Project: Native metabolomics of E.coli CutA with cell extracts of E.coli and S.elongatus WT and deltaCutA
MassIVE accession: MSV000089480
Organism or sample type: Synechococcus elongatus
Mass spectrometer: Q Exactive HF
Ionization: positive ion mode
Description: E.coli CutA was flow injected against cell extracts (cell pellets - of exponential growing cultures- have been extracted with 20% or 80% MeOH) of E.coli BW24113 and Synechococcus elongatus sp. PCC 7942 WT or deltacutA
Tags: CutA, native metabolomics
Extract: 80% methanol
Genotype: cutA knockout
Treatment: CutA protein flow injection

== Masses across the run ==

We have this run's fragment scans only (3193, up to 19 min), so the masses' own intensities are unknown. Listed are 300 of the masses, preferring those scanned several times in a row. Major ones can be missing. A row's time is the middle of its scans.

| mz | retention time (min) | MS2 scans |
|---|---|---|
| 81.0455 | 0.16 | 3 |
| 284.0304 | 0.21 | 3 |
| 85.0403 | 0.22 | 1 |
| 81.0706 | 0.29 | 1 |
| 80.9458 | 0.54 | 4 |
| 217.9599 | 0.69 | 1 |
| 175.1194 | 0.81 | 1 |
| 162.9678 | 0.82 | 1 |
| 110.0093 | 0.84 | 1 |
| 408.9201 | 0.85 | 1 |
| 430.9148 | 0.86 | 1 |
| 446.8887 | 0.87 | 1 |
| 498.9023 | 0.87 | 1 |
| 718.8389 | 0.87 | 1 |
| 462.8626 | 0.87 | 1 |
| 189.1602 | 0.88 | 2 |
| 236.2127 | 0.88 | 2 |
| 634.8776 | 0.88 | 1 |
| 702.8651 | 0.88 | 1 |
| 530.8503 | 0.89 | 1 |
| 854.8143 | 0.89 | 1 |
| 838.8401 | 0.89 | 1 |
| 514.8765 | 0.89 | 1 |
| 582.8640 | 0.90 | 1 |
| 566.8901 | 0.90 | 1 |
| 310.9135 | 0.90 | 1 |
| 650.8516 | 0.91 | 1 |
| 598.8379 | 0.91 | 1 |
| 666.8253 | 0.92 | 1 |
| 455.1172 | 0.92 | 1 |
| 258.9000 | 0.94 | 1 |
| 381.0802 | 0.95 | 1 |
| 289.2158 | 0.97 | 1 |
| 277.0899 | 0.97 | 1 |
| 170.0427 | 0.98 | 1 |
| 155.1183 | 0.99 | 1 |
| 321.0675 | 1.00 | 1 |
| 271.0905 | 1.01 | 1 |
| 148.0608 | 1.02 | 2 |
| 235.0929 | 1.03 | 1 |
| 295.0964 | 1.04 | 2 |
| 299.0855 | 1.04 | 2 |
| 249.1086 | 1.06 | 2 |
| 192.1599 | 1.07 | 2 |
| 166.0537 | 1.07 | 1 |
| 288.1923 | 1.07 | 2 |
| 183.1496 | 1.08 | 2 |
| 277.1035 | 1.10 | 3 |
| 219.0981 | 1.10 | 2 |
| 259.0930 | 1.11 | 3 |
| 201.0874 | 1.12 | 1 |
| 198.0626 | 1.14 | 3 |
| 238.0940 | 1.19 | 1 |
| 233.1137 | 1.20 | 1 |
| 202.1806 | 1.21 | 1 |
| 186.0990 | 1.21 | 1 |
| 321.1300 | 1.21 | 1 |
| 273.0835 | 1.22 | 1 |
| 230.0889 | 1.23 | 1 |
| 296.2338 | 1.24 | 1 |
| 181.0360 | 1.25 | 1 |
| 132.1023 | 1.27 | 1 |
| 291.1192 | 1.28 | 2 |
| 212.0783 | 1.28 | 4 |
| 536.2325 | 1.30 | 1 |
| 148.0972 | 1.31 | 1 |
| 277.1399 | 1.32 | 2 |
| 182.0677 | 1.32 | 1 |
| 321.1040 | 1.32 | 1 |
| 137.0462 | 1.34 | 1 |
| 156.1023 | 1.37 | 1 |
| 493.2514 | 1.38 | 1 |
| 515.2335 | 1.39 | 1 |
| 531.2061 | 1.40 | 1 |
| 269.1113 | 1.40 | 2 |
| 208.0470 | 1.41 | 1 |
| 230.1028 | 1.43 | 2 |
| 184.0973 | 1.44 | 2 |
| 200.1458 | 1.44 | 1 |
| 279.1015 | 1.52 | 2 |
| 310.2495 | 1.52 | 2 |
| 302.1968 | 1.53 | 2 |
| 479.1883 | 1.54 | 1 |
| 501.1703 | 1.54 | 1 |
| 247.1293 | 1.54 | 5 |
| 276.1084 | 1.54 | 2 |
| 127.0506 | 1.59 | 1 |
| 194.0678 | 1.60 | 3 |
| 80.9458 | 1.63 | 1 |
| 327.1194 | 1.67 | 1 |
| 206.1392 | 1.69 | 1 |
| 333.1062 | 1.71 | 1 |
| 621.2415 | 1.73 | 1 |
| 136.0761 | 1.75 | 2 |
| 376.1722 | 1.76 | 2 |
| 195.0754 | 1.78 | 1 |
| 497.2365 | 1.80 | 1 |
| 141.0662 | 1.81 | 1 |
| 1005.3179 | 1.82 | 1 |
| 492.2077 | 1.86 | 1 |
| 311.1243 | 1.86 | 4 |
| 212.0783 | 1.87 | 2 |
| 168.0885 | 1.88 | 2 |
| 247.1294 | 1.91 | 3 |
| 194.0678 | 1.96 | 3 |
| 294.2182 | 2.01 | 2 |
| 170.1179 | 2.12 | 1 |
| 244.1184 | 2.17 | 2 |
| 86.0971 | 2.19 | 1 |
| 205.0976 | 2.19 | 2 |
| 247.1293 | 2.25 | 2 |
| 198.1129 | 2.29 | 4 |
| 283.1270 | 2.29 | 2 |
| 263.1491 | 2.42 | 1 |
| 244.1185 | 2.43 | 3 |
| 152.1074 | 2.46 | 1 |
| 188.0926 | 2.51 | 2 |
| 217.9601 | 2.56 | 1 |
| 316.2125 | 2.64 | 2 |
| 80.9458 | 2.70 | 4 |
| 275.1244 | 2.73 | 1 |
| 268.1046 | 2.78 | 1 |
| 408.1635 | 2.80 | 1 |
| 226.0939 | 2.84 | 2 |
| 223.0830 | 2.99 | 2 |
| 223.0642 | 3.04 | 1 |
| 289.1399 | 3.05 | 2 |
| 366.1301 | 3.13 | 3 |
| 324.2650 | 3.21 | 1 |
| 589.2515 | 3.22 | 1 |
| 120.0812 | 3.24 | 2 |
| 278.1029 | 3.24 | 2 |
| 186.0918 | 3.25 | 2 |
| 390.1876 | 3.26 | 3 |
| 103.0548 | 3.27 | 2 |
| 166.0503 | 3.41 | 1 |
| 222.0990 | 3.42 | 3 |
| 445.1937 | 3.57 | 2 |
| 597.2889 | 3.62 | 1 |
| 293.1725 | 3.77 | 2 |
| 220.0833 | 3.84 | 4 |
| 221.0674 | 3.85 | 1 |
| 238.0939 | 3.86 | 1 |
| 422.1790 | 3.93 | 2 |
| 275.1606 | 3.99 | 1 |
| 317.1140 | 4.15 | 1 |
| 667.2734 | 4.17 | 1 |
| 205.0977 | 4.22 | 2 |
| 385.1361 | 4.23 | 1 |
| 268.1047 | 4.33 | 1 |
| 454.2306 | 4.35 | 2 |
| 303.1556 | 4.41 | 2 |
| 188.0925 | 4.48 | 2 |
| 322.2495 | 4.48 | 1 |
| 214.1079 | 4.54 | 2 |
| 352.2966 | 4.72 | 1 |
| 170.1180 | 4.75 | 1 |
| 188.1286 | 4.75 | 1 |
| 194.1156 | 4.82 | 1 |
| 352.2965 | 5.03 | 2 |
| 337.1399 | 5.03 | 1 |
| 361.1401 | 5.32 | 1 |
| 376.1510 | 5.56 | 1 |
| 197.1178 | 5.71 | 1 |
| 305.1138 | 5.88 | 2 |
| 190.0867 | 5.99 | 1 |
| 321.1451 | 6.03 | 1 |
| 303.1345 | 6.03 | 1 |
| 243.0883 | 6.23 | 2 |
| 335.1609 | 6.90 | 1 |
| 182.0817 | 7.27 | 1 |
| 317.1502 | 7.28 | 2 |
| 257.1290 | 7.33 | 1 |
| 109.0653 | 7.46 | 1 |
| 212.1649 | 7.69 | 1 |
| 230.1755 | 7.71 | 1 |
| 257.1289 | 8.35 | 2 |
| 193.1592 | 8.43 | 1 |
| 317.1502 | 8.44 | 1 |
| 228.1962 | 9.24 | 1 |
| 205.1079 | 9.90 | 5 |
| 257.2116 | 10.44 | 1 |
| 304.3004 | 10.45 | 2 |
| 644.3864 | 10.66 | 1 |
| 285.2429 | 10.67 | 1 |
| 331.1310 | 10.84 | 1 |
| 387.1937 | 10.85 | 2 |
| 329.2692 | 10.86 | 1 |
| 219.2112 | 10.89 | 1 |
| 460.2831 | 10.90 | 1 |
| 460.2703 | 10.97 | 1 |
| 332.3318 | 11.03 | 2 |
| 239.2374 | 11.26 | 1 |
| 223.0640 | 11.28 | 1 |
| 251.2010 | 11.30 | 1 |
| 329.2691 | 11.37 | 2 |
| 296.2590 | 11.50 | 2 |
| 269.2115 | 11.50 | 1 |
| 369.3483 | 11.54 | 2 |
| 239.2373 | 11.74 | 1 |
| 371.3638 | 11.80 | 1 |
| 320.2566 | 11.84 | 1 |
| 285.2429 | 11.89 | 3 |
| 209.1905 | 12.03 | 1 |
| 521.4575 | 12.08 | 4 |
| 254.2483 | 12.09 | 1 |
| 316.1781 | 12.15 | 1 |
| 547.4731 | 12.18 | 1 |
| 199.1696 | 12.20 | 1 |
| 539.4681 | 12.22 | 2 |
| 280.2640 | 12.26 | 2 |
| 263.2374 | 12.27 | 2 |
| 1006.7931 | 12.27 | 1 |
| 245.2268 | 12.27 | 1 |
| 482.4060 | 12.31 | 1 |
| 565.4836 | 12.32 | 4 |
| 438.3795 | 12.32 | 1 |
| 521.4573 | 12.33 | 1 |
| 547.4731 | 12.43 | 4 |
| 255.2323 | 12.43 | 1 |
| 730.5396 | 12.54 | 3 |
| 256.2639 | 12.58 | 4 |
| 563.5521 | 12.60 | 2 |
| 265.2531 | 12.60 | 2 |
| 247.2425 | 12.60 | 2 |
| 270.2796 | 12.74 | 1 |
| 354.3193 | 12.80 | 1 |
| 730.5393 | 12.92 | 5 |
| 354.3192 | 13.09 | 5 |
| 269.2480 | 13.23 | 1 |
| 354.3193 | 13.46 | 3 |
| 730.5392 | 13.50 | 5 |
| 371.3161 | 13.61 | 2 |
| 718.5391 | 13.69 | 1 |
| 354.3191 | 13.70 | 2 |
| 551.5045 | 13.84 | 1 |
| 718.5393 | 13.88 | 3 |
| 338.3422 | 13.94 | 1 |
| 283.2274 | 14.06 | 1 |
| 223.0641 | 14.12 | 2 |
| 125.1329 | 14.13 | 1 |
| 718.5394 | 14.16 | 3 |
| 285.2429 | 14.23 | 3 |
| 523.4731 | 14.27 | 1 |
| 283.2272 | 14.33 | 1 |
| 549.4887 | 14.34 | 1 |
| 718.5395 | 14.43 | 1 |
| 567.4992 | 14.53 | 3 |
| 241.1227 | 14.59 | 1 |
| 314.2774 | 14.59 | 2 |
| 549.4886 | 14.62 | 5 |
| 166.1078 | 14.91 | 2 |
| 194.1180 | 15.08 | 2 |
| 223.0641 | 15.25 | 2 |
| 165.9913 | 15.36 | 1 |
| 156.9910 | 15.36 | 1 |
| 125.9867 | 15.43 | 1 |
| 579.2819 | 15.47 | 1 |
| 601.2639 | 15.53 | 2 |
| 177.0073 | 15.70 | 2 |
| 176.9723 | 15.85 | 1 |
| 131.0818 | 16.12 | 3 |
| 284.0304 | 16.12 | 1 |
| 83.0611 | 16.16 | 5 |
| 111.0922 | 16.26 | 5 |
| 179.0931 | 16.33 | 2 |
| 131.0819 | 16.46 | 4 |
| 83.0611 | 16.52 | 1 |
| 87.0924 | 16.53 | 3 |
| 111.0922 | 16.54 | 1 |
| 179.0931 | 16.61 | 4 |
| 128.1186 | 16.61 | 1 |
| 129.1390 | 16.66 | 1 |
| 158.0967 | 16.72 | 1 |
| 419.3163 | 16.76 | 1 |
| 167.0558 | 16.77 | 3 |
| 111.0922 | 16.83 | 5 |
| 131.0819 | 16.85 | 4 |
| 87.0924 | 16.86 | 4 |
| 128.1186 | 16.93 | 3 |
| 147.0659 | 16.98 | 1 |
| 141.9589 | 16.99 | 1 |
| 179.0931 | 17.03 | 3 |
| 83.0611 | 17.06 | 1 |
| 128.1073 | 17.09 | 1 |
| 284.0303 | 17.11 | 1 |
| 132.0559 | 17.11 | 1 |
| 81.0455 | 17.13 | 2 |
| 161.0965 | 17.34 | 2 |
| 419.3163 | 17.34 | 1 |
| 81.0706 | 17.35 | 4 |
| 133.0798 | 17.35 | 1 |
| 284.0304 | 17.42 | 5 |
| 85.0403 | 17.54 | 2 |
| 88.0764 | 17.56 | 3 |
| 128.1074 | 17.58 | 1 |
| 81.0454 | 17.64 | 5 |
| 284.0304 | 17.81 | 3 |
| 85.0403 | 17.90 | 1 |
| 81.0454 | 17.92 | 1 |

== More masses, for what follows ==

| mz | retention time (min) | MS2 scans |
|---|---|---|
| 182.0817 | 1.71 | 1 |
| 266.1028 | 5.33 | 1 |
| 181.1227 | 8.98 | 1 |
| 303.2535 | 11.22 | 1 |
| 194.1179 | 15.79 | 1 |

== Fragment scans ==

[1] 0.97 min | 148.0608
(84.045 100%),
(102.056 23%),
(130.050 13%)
[M+H]+ of glutamic acid (C5H9NO4); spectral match. NC(CCC(=O)O)C(=O)O.
Peak assignments: 130.050 C5H8NO3+ loss of H2O; 102.056 C4H8NO2+ loss of CH2O2; 84.045 C4H6NO+ loss of CH2O2 + H2O

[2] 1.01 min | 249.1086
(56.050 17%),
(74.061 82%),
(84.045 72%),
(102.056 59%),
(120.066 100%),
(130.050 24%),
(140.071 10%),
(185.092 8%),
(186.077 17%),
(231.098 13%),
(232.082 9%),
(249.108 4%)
[M+H]+ of C9H16N2O6, probably gamma-glutamylthreonine, CC(O)C(NC(=O)CCC(N)C(=O)O)C(=O)O.
Ranked candidates for C9H16N2O6 [M+H]+: gamma-glutamylthreonine, CC(O)C(NC(=O)CCC(N)C(=O)O)C(=O)O (77%); something else (23%)
Peak assignments: 249.108 precursor; 232.082 C9H14NO6+ loss of NH3; 231.098 C9H15N2O5+ loss of H2O; 186.077 C8H12NO4+ loss of CH5NO2; 185.092 C8H13N2O3+ loss of CH2O2 + H2O; 140.071 C7H10NO2+; 130.050 C5H8NO3+ (piece *C(=O)CCC(N)C(=O)O); 120.066 C4H10NO3+ (piece *NC(C(=O)O)C(C)O); 102.056 C4H8NO2+ (piece *CCC(N)C(=O)O); 84.045 C4H6NO+; 74.061 C3H8NO+; 56.050 C3H6N+

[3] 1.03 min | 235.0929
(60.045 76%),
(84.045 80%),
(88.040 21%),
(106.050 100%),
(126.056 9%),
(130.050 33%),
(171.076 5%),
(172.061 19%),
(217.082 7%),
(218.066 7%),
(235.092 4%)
[M+H]+ of C8H14N2O6, probably NC(CCC(=O)NC(CO)C(=O)O)C(=O)O. Likely class: Carboxylic acids and derivatives.
Ranked candidates for C8H14N2O6 [M+H]+: NC(CCC(=O)NC(CO)C(=O)O)C(=O)O (77%); something else (23%)
Peak assignments: 235.092 precursor; 218.066 C8H12NO6+ loss of NH3; 217.082 C8H13N2O5+ loss of H2O; 172.061 C7H10NO4+ loss of CH5NO2; 130.050 C5H8NO3+ (piece *C(=O)CCC(N)C(=O)O); 126.056 C6H8NO2+; 106.050 C3H8NO3+; 88.040 C3H6NO2+; 84.045 C4H6NO+; 60.045 C2H6NO+

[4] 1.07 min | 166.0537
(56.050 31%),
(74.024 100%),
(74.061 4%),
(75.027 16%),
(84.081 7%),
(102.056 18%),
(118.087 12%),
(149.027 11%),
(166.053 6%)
Neutral formula C5H11NO3S ([M+H]+); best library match Methionine sulfoxide, SMILES CS(=O)CCC(N)C(=O)O.
Peak assignments: 166.053 precursor; 149.027 C5H9O3S+ loss of NH3; 102.056 C4H8NO2+ (piece *CCC(N)C(=O)O); 74.061 C3H8NO+ loss of C2H4O2S; 74.024 C2H4NO2+ loss of C3H8OS; 56.050 C3H6N+

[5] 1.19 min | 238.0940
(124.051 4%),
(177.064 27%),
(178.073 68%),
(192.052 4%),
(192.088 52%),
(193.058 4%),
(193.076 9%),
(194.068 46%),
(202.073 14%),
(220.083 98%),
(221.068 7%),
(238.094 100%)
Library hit: Biopterin; C9H11N5O3; [M+H]+; c1(=O)nc(N)[nH]c2ncc(C(O)C(C)O)nc12.
Peak assignments: 238.094 precursor; 221.068 C9H9N4O3+ loss of NH3; 220.083 C9H10N5O2+ loss of H2O; 202.073 C9H8N5O+ loss of 2 H2O; 194.068 C7H8N5O2+ loss of C2H4O; 192.088 C8H10N5O+ loss of CH2O2; 178.073 C7H8N5O+ loss of C2H4O2; 124.051 C5H6N3O+

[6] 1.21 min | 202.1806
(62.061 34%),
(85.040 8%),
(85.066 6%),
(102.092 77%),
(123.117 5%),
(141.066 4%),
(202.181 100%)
[M+H]+, C11H23NO2, CC1(C)CC(O)CC(C)(C)N1CCO, 4-Hydroxy-1-(2-hydroxyethyl)-2,2,6,6-tetramethylpiperidine [level 2].
Peak assignments: 202.181 precursor; 123.117 C9H15+; 102.092 C5H12NO+; 85.066 C5H9O+; 62.061 C2H8NO+

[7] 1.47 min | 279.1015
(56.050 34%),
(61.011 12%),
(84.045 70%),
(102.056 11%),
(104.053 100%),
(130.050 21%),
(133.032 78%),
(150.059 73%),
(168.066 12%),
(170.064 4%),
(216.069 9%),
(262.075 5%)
Neutral formula C10H18N2O5S ([M+H]+); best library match gamma-Glutamylmethionine, SMILES S(C)CCC(NC(=O)CCC(N)C(=O)O)C(=O)O.
Peak assignments: 262.075 C10H16NO5S+ loss of NH3; 216.069 C9H14NO3S+ loss of CH5NO2; 170.064 C8H12NOS+; 168.066 C8H10NO3+; 150.059 C5H12NO2S+ (piece *NC(CCSC)C(=O)O); 133.032 C5H9O2S+ (piece *C(CCSC)C(=O)O); 130.050 C5H8NO3+ (piece *C(=O)CCC(N)C(=O)O); 104.053 C4H10NS+; 102.056 C4H8NO2+ (piece *CCC(N)C(=O)O); 84.045 C4H6NO+; 61.011 C2H5S+; 56.050 C3H6N+

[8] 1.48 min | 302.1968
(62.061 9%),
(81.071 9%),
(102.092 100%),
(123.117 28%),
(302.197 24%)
Tentatively CC1(C)CC(OC(=O)CCC(=O)O)CC(C)(C)N1CCO (C15H27NO5, [M+H]+).
Ranked candidates for C15H27NO5 [M+H]+: CC1(C)CC(OC(=O)CCC(=O)O)CC(C)(C)N1CCO (65%); CC1(C)CC(O)CC(C)(C)N1CCOC(=O)CCC(=O)O (5%); CCON1C(C)(C)CC(OC(=O)CCC(=O)O)CC1(C)C (4%); CC(O)N1C(C)(C)CC(OC(=O)CCC(=O)O)CC1(C)C (3%); something else (23%)
Peak assignments: 302.197 precursor; 123.117 C9H15+; 102.092 C5H12NO+; 81.071 C6H9+; 62.061 C2H8NO+

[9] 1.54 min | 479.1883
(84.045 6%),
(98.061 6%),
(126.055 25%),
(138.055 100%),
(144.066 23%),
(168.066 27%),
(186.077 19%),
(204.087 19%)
Likely (NAG)(NAM)-None, CC(=O)NC1C(OC2C(CO)OC(O)C(NC(C)=O)C2OC(C)C(=O)O)OC(CO)C(O)C1O or a close isomer (C19H32N2O13, [M+H-H2O]+). Likely class: Organooxygen compounds.
Ranked candidates: (NAG)(NAM)-None, CC(=O)NC1C(OC2C(CO)OC(O)C(NC(C)=O)C2OC(C)C(=O)O)OC(CO)C(O)C1O as [M+H-H2O]+ (48%); (NAG)(anNAM)-None, CC(=O)NC1C(OC2C3COC(O3)C(NC(C)=O)C2OC(C)C(=O)O)OC(CO)C(O)C1O as [M+H]+ (7%); beta-MurNAc-(1->4)-GlcpNAc, CC(=O)NC1C(O)OC(CO)C(OC2OC(CO)C(O)C(OC(C)C(=O)O)C2NC(C)=O)C1O as [M+H-H2O]+ (7%); CC(=O)NC1C(OC(=O)C(C)OC2C(O)C(CO)OC(O)C2NC(C)=O)OC(CO)C(O)C1O as [M+H-H2O]+ (3%); something else (35%)
Peak assignments: 204.087 C8H14NO5+; 186.077 C8H12NO4+; 168.066 C8H10NO3+; 144.066 C6H10NO3+; 138.055 C7H8NO2+; 126.055 C6H8NO2+; 98.061 C5H8NO+; 84.045 C4H6NO+

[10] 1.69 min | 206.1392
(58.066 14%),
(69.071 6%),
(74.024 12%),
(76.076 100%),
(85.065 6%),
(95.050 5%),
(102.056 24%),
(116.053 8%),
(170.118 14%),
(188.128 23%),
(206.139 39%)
Level 2: Dexpanthenol | C9H19NO4 | [M+H]+ | CC(C)(CO)C(O)C(=O)NCCCO.
Peak assignments: 206.139 precursor; 188.128 C9H18NO3+ loss of H2O; 170.118 C9H16NO2+ loss of 2 H2O; 102.056 C4H8NO2+ (piece *C(=O)NCCCO); 95.050 C6H7O+; 85.065 C5H9O+; 76.076 C3H10NO+; 74.024 C2H4NO2+; 69.071 C5H9+; 58.066 C3H8N+

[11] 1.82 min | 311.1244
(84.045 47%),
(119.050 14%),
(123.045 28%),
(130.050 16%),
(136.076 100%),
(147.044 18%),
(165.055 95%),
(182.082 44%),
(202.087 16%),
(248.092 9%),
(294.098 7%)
Putatively Glutamyltyrosine (C14H18N2O6, [M+H]+): NC(CCC(=O)NC(Cc1ccc(O)cc1)C(=O)O)C(=O)O.
Peak assignments: 294.098 C14H16NO6+ loss of NH3; 248.092 C13H14NO4+ loss of CH5NO2; 202.087 C12H12NO2+; 182.082 C9H12NO3+ (piece *NC(Cc1ccc(O)cc1)C(=O)O); 165.055 C9H9O3+ (piece *C(Cc1ccc(O)cc1)C(=O)O); 147.044 C9H7O2+; 136.076 C8H10NO+ tyrosine immonium; 130.050 C5H8NO3+ (piece *C(=O)CCC(N)C(=O)O); 123.045 C7H7O2+; 119.050 C8H7O+; 84.045 C4H6NO+

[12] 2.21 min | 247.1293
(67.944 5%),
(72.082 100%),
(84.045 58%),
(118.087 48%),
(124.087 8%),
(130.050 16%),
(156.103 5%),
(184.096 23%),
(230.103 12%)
[M+H]+ of C10H18N2O5, probably gamma-glutamylvaline, CC(C)C(NC(=O)CCC(N)C(=O)O)C(=O)O.
Ranked candidates for C10H18N2O5 [M+H]+: gamma-glutamylvaline, CC(C)C(NC(=O)CCC(N)C(=O)O)C(=O)O (71%); 2-amino-5-[[(1S)-1-carboxybutyl]amino]-5-oxopentanoic acid, CCCC(NC(=O)CCC(N)C(=O)O)C(=O)O (4%); something else (25%)
Peak assignments: 230.103 C10H16NO5+ loss of NH3; 156.103 C8H14NO2+ loss of C2H5NO3; 130.050 C5H8NO3+ (piece *C(=O)CCC(N)C(=O)O); 118.087 C5H12NO2+ (piece *NC(C(=O)O)C(C)C); 84.045 C4H6NO+; 72.082 C4H10N+ valine immonium

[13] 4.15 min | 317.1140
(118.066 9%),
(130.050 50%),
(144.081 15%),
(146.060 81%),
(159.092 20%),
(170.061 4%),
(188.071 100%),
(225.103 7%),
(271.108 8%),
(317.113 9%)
Tentatively O=C(O)CCC(NC(Cc1c[nH]c2ccccc12)C(=O)O)C(=O)O (C16H18N2O6, [M+H-H2O]+). Likely class: Carboxylic acids and derivatives.
Ranked candidates for C16H18N2O6 [M+H-H2O]+: O=C(O)CCC(NC(Cc1c[nH]c2ccccc12)C(=O)O)C(=O)O (54%); O=C(CCC(O)C(=O)O)NC(Cc1c[nH]c2ccccc12)C(=O)O (9%); something else (37%)
Peak assignments: 317.113 precursor; 225.103 C14H13N2O+ loss of C2H4O4; 188.071 C11H10NO2+; 170.061 C11H8NO+; 159.092 C10H11N2+; 146.060 C9H8NO+; 144.081 C10H10N+; 130.050 C5H8NO3+; 118.066 C8H8N+

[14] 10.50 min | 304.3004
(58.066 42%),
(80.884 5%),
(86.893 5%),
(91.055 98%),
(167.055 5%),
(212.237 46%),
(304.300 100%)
[M]+ of C21H38N: Benzododecinium, CCCCCCCCCCCC[N+](C)(C)Cc1ccccc1, or an isomer much like it. Likely class: Benzene and substituted derivatives.
Peak assignments: 304.300 precursor; 91.055 C7H7+; 58.066 C3H8N+

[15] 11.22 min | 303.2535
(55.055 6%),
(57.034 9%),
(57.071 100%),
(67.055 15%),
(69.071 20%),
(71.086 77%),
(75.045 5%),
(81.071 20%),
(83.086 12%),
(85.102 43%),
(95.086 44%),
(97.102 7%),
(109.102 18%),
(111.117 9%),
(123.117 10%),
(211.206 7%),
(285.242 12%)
C17H34O4, seen as [M+H]+: MG 14:0.
Peak assignments: 211.206 C14H27O+ loss of C3H8O3; 123.117 C9H15+; 111.117 C8H15+; 109.102 C8H13+; 97.102 C7H13+; 95.086 C7H11+; 85.102 C6H13+; 83.086 C6H11+; 81.071 C6H9+; 75.045 C3H7O2+; 71.086 C5H11+; 69.071 C5H9+; 67.055 C5H7+; 57.071 C4H9+; 57.034 C3H5O+; 55.055 C4H7+

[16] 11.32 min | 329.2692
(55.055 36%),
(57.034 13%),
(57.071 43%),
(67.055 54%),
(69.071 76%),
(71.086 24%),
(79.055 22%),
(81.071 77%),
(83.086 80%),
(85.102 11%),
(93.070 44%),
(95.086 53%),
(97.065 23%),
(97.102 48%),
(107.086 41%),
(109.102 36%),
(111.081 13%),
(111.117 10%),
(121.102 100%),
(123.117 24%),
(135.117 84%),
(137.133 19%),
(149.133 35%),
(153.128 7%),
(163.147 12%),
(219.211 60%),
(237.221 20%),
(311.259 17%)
Lipid MG 16:1 (C19H36O4, [M+H]+); chains and positions are not fixed.
Peak assignments: 219.211 C16H27+; 153.128 C10H17O+; 149.133 C11H17+; 137.133 C10H17+; 135.117 C10H15+; 123.117 C9H15+; 121.102 C9H13+; 111.117 C8H15+; 111.081 C7H11O+; 109.102 C8H13+; 107.086 C8H11+; 97.102 C7H13+; 97.065 C6H9O+; 95.086 C7H11+; 93.070 C7H9+; 85.102 C6H13+; 83.086 C6H11+; 81.071 C6H9+; 79.055 C6H7+; 71.086 C5H11+; 69.071 C5H9+; 67.055 C5H7+; 57.071 C4H9+; 57.034 C3H5O+; 55.055 C4H7+

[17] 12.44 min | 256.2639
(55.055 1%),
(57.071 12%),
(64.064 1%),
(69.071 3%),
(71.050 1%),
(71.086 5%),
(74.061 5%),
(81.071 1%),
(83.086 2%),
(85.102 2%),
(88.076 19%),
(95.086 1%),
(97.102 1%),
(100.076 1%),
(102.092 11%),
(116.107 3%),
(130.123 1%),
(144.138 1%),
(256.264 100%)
C16H33NO, seen as [M+H]+. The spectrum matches Palmitamide, O=C(N)CCCCCCCCCCCCCCC (MSI level 2). Chain, branch and double-bond positions are not determined.
Peak assignments: 256.264 precursor; 144.138 C8H18NO+; 130.123 C7H16NO+; 116.107 C6H14NO+; 102.092 C5H12NO+; 100.076 C5H10NO+; 97.102 C7H13+; 95.086 C7H11+; 88.076 C4H10NO+; 85.102 C6H13+; 83.086 C6H11+; 81.071 C6H9+; 74.061 C3H8NO+; 71.086 C5H11+; 71.050 C4H7O+; 69.071 C5H9+; 57.071 C4H9+; 55.055 C4H7+

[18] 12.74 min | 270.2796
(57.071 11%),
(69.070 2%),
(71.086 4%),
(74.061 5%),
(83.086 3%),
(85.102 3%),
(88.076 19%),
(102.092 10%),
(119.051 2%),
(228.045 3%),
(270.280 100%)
[M+H]+ of C17H35NO; a weak lead is Heptadecanamide, CCCCCCCCCCCCCCCCC(N)=O or something close to it.
Peak assignments: 270.280 precursor; 102.092 C5H12NO+; 88.076 C4H10NO+; 85.102 C6H13+; 83.086 C6H11+; 74.061 C3H8NO+; 71.086 C5H11+; 69.070 C5H9+; 57.071 C4H9+

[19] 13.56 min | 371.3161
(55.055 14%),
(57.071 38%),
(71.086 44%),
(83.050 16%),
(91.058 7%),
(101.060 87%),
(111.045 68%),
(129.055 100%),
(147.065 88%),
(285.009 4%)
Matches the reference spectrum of Di(2-ethylhexyl) adipate. Formula C22H42O4, ion [M+H]+, structure CCCCC(CC)COC(=O)CCCCC(=O)OCC(CC)CCCC.
Peak assignments: 147.065 C6H11O4+; 129.055 C6H9O3+; 111.045 C6H7O2+; 101.060 C5H9O2+; 83.050 C5H7O+; 71.086 C5H11+; 57.071 C4H9+ (piece *CCCC); 55.055 C4H7+

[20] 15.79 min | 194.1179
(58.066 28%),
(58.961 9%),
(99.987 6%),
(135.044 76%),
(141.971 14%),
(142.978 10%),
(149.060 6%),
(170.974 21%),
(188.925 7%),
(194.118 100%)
Tentatively (4-carboxyphenyl)methyl-trimethylazanium, C[N+](C)(C)Cc1ccc(C(=O)O)cc1 (C11H16NO2, [M]+). This scan alone may not settle the call.
Ranked candidates for C11H16NO2 [M]+: (4-carboxyphenyl)methyl-trimethylazanium, C[N+](C)(C)Cc1ccc(C(=O)O)cc1 (53%); (3-carboxyphenyl)methyl-trimethylazanium, C[N+](C)(C)Cc1cccc(C(=O)O)c1 (6%); something else (41%)
Peak assignments: 194.118 precursor; 149.060 C9H9O2+ loss of C2H7N; 135.044 C8H7O2+ loss of C3H9N; 58.066 C3H8N+

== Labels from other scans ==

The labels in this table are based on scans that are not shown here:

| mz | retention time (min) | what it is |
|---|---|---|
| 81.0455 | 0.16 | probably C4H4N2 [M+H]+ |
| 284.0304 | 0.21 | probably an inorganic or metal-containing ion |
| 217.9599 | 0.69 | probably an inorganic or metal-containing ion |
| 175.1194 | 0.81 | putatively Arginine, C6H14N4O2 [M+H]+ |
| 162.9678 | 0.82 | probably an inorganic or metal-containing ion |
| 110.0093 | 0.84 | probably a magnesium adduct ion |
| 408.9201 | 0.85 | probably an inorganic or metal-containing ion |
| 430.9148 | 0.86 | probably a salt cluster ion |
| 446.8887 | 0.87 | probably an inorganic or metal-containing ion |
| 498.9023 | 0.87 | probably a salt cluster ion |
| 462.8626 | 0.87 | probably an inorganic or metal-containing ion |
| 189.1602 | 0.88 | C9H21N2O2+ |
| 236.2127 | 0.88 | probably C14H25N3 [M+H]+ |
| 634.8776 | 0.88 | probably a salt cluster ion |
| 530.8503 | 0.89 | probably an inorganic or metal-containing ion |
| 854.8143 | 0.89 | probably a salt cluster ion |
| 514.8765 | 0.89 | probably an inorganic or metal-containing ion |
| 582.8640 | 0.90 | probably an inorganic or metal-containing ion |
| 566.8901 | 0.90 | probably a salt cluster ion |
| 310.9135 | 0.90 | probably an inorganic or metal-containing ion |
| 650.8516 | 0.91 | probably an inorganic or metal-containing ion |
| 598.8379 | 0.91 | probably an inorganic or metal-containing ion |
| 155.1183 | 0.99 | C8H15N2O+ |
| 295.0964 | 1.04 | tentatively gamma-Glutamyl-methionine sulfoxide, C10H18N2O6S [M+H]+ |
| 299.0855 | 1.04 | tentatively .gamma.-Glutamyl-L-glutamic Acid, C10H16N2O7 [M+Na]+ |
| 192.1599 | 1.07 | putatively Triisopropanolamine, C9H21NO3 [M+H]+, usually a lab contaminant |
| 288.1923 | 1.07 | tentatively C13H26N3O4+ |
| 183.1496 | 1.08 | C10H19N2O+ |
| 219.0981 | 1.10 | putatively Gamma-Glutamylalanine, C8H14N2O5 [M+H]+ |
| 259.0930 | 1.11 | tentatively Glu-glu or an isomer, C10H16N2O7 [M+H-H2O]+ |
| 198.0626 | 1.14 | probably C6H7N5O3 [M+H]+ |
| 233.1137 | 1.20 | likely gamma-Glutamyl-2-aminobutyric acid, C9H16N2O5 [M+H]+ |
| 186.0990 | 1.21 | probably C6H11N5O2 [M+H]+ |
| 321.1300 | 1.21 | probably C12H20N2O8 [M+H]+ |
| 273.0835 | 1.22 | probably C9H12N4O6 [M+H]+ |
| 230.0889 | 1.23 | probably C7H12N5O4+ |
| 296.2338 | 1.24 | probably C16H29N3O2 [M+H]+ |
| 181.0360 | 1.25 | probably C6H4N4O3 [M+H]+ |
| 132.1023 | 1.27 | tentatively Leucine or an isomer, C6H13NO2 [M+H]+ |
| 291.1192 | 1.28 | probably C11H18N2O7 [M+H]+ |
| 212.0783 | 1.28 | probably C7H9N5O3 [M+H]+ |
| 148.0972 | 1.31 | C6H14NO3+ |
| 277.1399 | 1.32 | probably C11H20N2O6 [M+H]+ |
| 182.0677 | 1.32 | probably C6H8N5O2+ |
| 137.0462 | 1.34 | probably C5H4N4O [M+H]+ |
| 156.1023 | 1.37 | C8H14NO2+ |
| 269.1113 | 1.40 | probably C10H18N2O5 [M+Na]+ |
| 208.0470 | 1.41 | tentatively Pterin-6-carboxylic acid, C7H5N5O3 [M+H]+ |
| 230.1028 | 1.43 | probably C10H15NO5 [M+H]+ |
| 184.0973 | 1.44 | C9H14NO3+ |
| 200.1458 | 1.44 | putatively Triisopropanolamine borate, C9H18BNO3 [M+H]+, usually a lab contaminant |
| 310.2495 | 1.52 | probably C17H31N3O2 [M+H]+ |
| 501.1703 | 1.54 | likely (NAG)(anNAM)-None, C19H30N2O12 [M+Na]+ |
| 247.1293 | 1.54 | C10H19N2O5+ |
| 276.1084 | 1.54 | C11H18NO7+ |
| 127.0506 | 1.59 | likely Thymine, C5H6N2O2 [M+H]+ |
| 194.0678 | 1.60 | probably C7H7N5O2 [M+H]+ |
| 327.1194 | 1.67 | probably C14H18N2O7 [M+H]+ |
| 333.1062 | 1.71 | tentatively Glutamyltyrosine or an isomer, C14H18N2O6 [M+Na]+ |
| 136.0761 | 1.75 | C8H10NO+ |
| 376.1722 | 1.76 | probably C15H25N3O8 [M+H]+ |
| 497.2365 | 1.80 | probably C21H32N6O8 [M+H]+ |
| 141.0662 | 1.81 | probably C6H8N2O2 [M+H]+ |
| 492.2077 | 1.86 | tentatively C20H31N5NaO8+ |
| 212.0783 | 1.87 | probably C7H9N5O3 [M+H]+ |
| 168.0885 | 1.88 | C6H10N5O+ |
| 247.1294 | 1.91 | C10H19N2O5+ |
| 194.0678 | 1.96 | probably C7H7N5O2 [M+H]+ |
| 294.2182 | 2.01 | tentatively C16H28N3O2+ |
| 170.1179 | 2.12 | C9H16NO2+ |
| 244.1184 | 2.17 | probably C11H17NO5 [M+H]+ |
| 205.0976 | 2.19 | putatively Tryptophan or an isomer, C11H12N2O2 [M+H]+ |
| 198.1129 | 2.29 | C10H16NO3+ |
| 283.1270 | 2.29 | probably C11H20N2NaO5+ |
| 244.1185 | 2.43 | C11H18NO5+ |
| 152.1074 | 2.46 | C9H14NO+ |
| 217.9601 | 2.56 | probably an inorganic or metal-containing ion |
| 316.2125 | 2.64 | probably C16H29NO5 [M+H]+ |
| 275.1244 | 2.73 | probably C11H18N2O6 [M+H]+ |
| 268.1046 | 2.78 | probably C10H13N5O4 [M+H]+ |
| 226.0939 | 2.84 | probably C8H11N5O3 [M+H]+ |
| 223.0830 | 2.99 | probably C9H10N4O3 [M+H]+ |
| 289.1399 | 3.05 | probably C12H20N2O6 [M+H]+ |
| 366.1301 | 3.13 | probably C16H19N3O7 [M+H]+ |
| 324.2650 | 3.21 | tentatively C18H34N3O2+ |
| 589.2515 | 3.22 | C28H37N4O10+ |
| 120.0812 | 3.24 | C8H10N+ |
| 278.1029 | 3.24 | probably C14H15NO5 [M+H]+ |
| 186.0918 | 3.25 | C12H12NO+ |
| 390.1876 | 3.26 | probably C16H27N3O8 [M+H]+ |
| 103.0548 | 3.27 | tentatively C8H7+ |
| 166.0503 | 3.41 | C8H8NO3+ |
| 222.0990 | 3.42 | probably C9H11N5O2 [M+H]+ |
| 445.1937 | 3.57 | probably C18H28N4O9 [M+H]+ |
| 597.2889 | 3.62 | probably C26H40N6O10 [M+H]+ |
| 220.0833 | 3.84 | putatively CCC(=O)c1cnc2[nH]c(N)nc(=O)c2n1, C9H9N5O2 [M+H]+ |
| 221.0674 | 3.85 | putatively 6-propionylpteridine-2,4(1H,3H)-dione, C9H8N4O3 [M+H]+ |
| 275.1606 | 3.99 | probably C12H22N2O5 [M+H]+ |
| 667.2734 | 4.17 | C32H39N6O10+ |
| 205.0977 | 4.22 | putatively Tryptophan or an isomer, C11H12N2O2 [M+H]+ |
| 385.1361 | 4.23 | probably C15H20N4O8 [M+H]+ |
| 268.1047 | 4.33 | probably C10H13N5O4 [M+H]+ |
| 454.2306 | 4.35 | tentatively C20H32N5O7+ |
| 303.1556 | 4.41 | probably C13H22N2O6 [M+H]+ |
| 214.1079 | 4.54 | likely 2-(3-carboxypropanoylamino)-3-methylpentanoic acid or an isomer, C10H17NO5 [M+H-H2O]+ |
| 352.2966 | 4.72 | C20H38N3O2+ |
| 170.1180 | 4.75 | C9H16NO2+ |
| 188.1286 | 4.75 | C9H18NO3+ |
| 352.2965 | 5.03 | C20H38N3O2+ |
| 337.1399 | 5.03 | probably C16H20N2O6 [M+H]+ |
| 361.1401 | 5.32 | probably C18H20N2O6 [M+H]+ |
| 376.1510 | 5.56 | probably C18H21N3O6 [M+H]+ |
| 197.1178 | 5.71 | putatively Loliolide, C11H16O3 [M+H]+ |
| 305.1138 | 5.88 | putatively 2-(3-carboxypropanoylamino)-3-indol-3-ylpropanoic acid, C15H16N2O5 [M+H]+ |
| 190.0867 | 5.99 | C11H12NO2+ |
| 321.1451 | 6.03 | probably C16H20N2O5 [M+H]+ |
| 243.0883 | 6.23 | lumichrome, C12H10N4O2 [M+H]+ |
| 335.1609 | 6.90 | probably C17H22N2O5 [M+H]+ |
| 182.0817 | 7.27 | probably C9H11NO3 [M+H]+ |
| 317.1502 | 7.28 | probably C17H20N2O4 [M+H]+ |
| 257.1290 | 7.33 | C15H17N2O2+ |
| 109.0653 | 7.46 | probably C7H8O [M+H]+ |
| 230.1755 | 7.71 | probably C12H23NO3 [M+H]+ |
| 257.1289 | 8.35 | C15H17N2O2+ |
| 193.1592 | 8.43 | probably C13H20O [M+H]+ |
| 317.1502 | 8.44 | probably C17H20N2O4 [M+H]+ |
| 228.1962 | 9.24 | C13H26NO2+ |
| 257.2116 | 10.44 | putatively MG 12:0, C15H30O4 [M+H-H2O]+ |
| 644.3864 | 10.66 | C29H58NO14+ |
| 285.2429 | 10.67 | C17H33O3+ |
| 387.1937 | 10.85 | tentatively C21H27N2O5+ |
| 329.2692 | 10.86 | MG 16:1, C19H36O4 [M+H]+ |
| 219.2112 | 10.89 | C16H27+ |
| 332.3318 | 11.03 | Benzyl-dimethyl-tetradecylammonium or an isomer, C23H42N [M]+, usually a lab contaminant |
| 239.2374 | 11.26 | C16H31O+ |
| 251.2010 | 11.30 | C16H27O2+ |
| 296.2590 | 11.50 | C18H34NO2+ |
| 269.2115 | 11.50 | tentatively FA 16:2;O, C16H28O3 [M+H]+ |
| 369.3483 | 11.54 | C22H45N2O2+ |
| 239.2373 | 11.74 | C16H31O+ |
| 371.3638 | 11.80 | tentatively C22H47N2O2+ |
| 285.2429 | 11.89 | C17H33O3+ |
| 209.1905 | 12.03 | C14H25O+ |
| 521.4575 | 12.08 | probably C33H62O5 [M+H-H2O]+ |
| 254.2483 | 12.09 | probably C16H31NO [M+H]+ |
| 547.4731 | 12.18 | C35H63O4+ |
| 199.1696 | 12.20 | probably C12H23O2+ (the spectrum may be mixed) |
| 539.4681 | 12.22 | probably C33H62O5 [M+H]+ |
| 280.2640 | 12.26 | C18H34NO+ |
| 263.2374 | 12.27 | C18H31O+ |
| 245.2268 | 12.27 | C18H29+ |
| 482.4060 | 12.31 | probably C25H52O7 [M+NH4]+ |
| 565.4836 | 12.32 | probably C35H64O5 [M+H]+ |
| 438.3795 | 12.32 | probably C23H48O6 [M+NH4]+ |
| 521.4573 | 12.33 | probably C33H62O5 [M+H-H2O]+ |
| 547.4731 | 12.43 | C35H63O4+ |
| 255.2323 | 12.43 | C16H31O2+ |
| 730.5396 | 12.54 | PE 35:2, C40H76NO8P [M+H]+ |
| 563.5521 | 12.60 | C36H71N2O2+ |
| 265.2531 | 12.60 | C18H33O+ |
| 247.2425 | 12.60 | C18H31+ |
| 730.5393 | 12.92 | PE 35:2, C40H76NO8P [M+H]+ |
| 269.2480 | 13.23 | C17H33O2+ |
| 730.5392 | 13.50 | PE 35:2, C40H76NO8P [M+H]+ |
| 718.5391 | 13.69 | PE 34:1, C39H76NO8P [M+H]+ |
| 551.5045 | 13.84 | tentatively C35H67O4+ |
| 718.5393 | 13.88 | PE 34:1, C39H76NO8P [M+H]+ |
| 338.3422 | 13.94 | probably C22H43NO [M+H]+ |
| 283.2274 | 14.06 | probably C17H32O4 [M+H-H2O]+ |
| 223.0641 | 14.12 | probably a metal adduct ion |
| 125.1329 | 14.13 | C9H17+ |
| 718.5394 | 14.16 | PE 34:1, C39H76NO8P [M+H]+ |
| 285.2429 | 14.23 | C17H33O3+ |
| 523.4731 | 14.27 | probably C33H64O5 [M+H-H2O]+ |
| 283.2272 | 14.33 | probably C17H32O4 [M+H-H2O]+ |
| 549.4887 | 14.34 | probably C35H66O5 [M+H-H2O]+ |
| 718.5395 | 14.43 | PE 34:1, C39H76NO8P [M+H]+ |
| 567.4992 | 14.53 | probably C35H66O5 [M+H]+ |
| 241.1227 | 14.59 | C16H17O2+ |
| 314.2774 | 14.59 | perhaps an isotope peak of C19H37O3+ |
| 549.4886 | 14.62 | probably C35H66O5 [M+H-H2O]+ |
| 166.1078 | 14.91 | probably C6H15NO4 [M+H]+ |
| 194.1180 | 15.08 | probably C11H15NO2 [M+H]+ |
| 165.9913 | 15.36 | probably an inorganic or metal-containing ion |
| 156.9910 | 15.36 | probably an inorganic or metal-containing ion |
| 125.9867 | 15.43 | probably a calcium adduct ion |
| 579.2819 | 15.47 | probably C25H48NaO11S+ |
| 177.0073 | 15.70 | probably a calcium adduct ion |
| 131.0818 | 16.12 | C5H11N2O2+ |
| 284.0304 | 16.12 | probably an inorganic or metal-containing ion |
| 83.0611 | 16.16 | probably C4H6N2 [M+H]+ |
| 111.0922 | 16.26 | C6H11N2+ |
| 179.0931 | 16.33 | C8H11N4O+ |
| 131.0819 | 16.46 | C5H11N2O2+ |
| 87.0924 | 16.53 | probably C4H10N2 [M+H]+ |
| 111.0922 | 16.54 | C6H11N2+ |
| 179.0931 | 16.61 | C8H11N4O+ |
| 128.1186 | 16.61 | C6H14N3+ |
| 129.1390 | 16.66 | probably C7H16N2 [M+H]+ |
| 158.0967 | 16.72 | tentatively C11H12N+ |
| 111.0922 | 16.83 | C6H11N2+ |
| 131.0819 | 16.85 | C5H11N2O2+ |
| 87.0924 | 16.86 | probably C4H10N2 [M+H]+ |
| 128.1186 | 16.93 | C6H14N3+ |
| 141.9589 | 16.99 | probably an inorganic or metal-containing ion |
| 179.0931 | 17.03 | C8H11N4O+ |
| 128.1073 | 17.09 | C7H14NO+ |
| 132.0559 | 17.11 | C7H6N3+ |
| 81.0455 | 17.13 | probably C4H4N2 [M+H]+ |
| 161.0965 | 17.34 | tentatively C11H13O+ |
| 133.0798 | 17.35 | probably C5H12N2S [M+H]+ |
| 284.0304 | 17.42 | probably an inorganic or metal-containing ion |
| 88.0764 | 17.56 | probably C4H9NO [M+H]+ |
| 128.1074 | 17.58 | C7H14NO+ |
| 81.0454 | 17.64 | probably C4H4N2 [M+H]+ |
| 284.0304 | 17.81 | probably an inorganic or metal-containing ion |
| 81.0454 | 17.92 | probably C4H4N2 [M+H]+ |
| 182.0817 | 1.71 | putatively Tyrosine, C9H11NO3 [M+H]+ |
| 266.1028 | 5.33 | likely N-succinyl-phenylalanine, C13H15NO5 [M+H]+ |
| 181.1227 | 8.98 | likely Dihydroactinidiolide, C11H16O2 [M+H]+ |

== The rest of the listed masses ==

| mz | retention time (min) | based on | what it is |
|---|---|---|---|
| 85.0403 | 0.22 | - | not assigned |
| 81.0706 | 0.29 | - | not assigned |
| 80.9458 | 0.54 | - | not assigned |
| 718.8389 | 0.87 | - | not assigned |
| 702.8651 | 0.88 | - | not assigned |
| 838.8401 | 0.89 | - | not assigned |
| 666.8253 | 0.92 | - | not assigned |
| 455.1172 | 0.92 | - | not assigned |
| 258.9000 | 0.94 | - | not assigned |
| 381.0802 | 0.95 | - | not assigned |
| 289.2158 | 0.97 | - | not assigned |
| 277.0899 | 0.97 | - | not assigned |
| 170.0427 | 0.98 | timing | probably [M+Na]+ of the molecule that gives 148.0608 (putatively glutamic acid) |
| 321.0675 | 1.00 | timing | probably [M+2Na-H]+ of the molecule that gives 299.0855 (tentatively .gamma.-Glutamyl-L-glutamic Acid) |
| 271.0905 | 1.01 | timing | probably [M+Na]+ of the molecule that gives 249.1086 (likely gamma-glutamylthreonine) |
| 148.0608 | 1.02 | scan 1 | putatively glutamic acid, C5H9NO4 [M+H]+ |
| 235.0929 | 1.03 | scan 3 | likely NC(CCC(=O)NC(CO)C(=O)O)C(=O)O, C8H14N2O6 [M+H]+ |
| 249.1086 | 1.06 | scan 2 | likely gamma-glutamylthreonine, C9H16N2O6 [M+H]+ |
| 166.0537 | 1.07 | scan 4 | putatively Methionine sulfoxide, C5H11NO3S [M+H]+ |
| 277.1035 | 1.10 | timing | probably [M+H]+ of the molecule that gives 299.0855 (tentatively .gamma.-Glutamyl-L-glutamic Acid) |
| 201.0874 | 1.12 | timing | probably [M+H-H2O]+ of the molecule that gives 219.0981 (putatively Gamma-Glutamylalanine) |
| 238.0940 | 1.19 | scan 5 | putatively Biopterin, C9H11N5O3 [M+H]+ |
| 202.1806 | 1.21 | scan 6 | putatively 4-Hydroxy-1-(2-hydroxyethyl)-2,2,6,6-tetramethylpiperidine, C11H23NO2 [M+H]+, usually a lab contaminant |
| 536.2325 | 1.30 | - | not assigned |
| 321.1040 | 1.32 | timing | probably [M+2Na-H]+ of the molecule that gives 277.1399 (C11H20N2O6) |
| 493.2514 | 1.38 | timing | probably [2M+H]+ of the molecule that gives 269.1113 (C10H18N2O5) |
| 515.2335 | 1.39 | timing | probably [2M+Na]+ of the molecule that gives 269.1113 (C10H18N2O5) |
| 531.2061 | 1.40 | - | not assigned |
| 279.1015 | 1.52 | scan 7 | putatively gamma-Glutamylmethionine, C10H18N2O5S [M+H]+ |
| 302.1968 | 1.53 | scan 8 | tentatively CC1(C)CC(OC(=O)CCC(=O)O)CC(C)(C)N1CCO, C15H27NO5 [M+H]+, usually a lab contaminant |
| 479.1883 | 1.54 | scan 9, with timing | likely (NAG)(NAM)-None or an isomer, C19H32N2O13 [M+H-H2O]+, though it may just be [M+H]+ of the molecule that gives 501.1703 (likely (NAG)(anNAM)-None) |
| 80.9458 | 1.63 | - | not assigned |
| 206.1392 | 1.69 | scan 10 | putatively Dexpanthenol, C9H19NO4 [M+H]+ |
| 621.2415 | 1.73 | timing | probably [2M+H]+ of the molecule that gives 333.1062 (tentatively Glutamyltyrosine or an isomer) |
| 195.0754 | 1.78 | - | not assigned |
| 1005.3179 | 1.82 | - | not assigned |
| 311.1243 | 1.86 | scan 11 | putatively Glutamyltyrosine, C14H18N2O6 [M+H]+ |
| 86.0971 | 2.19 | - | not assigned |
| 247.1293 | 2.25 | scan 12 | likely gamma-glutamylvaline, C10H18N2O5 [M+H]+ |
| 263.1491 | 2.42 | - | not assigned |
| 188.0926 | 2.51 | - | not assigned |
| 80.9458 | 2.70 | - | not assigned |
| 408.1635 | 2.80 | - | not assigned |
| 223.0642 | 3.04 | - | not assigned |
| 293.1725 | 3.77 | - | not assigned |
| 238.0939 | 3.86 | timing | probably [M+NH4]+ of the molecule that gives 221.0674 (putatively 6-propionylpteridine-2,4(1H,3H)-dione) |
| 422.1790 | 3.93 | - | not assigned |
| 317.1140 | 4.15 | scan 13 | tentatively O=C(O)CCC(NC(Cc1c[nH]c2ccccc12)C(=O)O)C(=O)O, C16H18N2O6 [M+H-H2O]+ |
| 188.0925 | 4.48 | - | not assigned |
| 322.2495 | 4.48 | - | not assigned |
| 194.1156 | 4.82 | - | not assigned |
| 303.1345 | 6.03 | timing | probably [M+H-H2O]+ of the molecule that gives 321.1451 (C16H20N2O5) |
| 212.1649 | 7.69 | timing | probably [M+H-H2O]+ of the molecule that gives 230.1755 (C12H23NO3) |
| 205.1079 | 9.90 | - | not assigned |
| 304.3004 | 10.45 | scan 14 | Benzododecinium or an isomer, C21H38N [M]+, usually a lab contaminant |
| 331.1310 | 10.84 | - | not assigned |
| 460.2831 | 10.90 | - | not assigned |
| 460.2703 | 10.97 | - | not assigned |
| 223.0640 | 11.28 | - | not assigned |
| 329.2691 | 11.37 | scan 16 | MG 16:1, C19H36O4 [M+H]+ |
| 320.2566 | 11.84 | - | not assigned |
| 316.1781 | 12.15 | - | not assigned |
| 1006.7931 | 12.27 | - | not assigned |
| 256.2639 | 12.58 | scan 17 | putatively Palmitamide or an isomer, C16H33NO [M+H]+, usually a lab contaminant |
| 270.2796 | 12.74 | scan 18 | tentatively Heptadecanamide or an isomer, C17H35NO [M+H]+, usually a lab contaminant |
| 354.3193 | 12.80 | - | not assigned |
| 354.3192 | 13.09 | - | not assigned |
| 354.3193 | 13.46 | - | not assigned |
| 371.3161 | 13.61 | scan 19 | putatively Di(2-ethylhexyl) adipate, C22H42O4 [M+H]+, usually a lab contaminant |
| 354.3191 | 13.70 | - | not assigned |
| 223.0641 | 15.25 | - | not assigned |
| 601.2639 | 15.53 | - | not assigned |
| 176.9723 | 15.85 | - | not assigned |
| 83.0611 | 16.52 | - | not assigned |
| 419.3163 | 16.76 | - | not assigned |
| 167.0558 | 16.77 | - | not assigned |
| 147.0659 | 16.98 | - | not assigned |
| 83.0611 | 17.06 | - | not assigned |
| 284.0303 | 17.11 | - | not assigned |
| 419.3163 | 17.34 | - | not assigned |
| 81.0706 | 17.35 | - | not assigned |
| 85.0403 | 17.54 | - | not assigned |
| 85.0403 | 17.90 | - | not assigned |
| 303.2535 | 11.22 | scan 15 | putatively MG 14:0, C17H34O4 [M+H]+ |
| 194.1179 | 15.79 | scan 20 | tentatively (4-carboxyphenyl)methyl-trimethylazanium, C11H16NO2 [M]+, usually a lab contaminant |

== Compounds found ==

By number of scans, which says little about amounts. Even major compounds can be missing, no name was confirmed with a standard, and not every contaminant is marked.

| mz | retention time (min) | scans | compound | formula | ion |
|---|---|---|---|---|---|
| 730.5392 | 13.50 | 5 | PE 35:2 | C40H76NO8P | [M+H]+ |
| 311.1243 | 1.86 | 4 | putatively Glutamyltyrosine | C14H18N2O6 | [M+H]+ |
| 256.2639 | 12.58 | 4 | putatively Palmitamide or an isomer, usually a lab contaminant | C16H33NO | [M+H]+ |
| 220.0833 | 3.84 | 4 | putatively CCC(=O)c1cnc2[nH]c(N)nc(=O)c2n1 | C9H9N5O2 | [M+H]+ |
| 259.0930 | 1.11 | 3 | tentatively Glu-glu or an isomer | C10H16N2O7 | [M+H-H2O]+ |
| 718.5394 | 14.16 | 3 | PE 34:1 | C39H76NO8P | [M+H]+ |
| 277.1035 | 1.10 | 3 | tentatively .gamma.-Glutamyl-L-glutamic Acid | C10H16N2O7 | probably [M+H]+ |
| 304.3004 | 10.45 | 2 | Benzododecinium or an isomer, usually a lab contaminant | C21H38N | [M]+ |
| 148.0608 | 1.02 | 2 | putatively glutamic acid | C5H9NO4 | [M+H]+ |
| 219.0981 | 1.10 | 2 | putatively Gamma-Glutamylalanine | C8H14N2O5 | [M+H]+ |
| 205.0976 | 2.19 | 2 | putatively Tryptophan or an isomer | C11H12N2O2 | [M+H]+ |
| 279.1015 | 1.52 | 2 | putatively gamma-Glutamylmethionine | C10H18N2O5S | [M+H]+ |
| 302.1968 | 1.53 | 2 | tentatively CC1(C)CC(OC(=O)CCC(=O)O)CC(C)(C)N1CCO, usually a lab contaminant | C15H27NO5 | [M+H]+ |
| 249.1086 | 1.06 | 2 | likely gamma-glutamylthreonine | C9H16N2O6 | [M+H]+ |
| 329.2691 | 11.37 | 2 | MG 16:1 | C19H36O4 | [M+H]+ |
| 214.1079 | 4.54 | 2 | likely 2-(3-carboxypropanoylamino)-3-methylpentanoic acid or an isomer | C10H17NO5 | [M+H-H2O]+ |
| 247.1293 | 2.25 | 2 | likely gamma-glutamylvaline | C10H18N2O5 | [M+H]+ |
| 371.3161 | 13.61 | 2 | putatively Di(2-ethylhexyl) adipate, usually a lab contaminant | C22H42O4 | [M+H]+ |
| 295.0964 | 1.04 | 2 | tentatively gamma-Glutamyl-methionine sulfoxide | C10H18N2O6S | [M+H]+ |
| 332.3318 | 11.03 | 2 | Benzyl-dimethyl-tetradecylammonium or an isomer, usually a lab contaminant | C23H42N | [M]+ |
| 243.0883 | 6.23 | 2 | lumichrome | C12H10N4O2 | [M+H]+ |
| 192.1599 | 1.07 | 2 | putatively Triisopropanolamine, usually a lab contaminant | C9H21NO3 | [M+H]+ |
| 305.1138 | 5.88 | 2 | putatively 2-(3-carboxypropanoylamino)-3-indol-3-ylpropanoic acid | C15H16N2O5 | [M+H]+ |
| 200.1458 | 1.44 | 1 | putatively Triisopropanolamine borate, usually a lab contaminant | C9H18BNO3 | [M+H]+ |
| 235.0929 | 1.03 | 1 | likely NC(CCC(=O)NC(CO)C(=O)O)C(=O)O | C8H14N2O6 | [M+H]+ |
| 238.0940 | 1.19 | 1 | putatively Biopterin | C9H11N5O3 | [M+H]+ |
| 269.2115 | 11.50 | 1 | tentatively FA 16:2;O | C16H28O3 | [M+H]+ |
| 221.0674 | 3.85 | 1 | putatively 6-propionylpteridine-2,4(1H,3H)-dione | C9H8N4O3 | [M+H]+ |
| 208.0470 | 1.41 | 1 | tentatively Pterin-6-carboxylic acid | C7H5N5O3 | [M+H]+ |
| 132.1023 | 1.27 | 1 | tentatively Leucine or an isomer | C6H13NO2 | [M+H]+ |
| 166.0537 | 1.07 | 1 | putatively Methionine sulfoxide | C5H11NO3S | [M+H]+ |
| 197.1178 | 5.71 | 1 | putatively Loliolide | C11H16O3 | [M+H]+ |
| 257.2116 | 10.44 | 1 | putatively MG 12:0 | C15H30O4 | [M+H-H2O]+ |
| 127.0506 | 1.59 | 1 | likely Thymine | C5H6N2O2 | [M+H]+ |
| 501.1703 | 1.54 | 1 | likely (NAG)(anNAM)-None | C19H30N2O12 | [M+Na]+ |
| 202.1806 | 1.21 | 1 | putatively 4-Hydroxy-1-(2-hydroxyethyl)-2,2,6,6-tetramethylpiperidine, usually a lab contaminant | C11H23NO2 | [M+H]+ |
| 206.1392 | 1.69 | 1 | putatively Dexpanthenol | C9H19NO4 | [M+H]+ |
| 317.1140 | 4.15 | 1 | tentatively O=C(O)CCC(NC(Cc1c[nH]c2ccccc12)C(=O)O)C(=O)O | C16H18N2O6 | [M+H-H2O]+ |
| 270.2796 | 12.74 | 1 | tentatively Heptadecanamide or an isomer, usually a lab contaminant | C17H35NO | [M+H]+ |
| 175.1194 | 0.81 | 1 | putatively Arginine | C6H14N4O2 | [M+H]+ |
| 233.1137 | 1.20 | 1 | likely gamma-Glutamyl-2-aminobutyric acid | C9H16N2O5 | [M+H]+ |
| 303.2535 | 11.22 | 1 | putatively MG 14:0 | C17H34O4 | [M+H]+ |
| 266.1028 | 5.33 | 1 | likely N-succinyl-phenylalanine | C13H15NO5 | [M+H]+ |
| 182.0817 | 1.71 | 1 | putatively Tyrosine | C9H11NO3 | [M+H]+ |
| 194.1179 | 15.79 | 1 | tentatively (4-carboxyphenyl)methyl-trimethylazanium, usually a lab contaminant | C11H16NO2 | [M]+ |
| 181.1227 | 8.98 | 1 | likely Dihydroactinidiolide | C11H16O2 | [M+H]+ |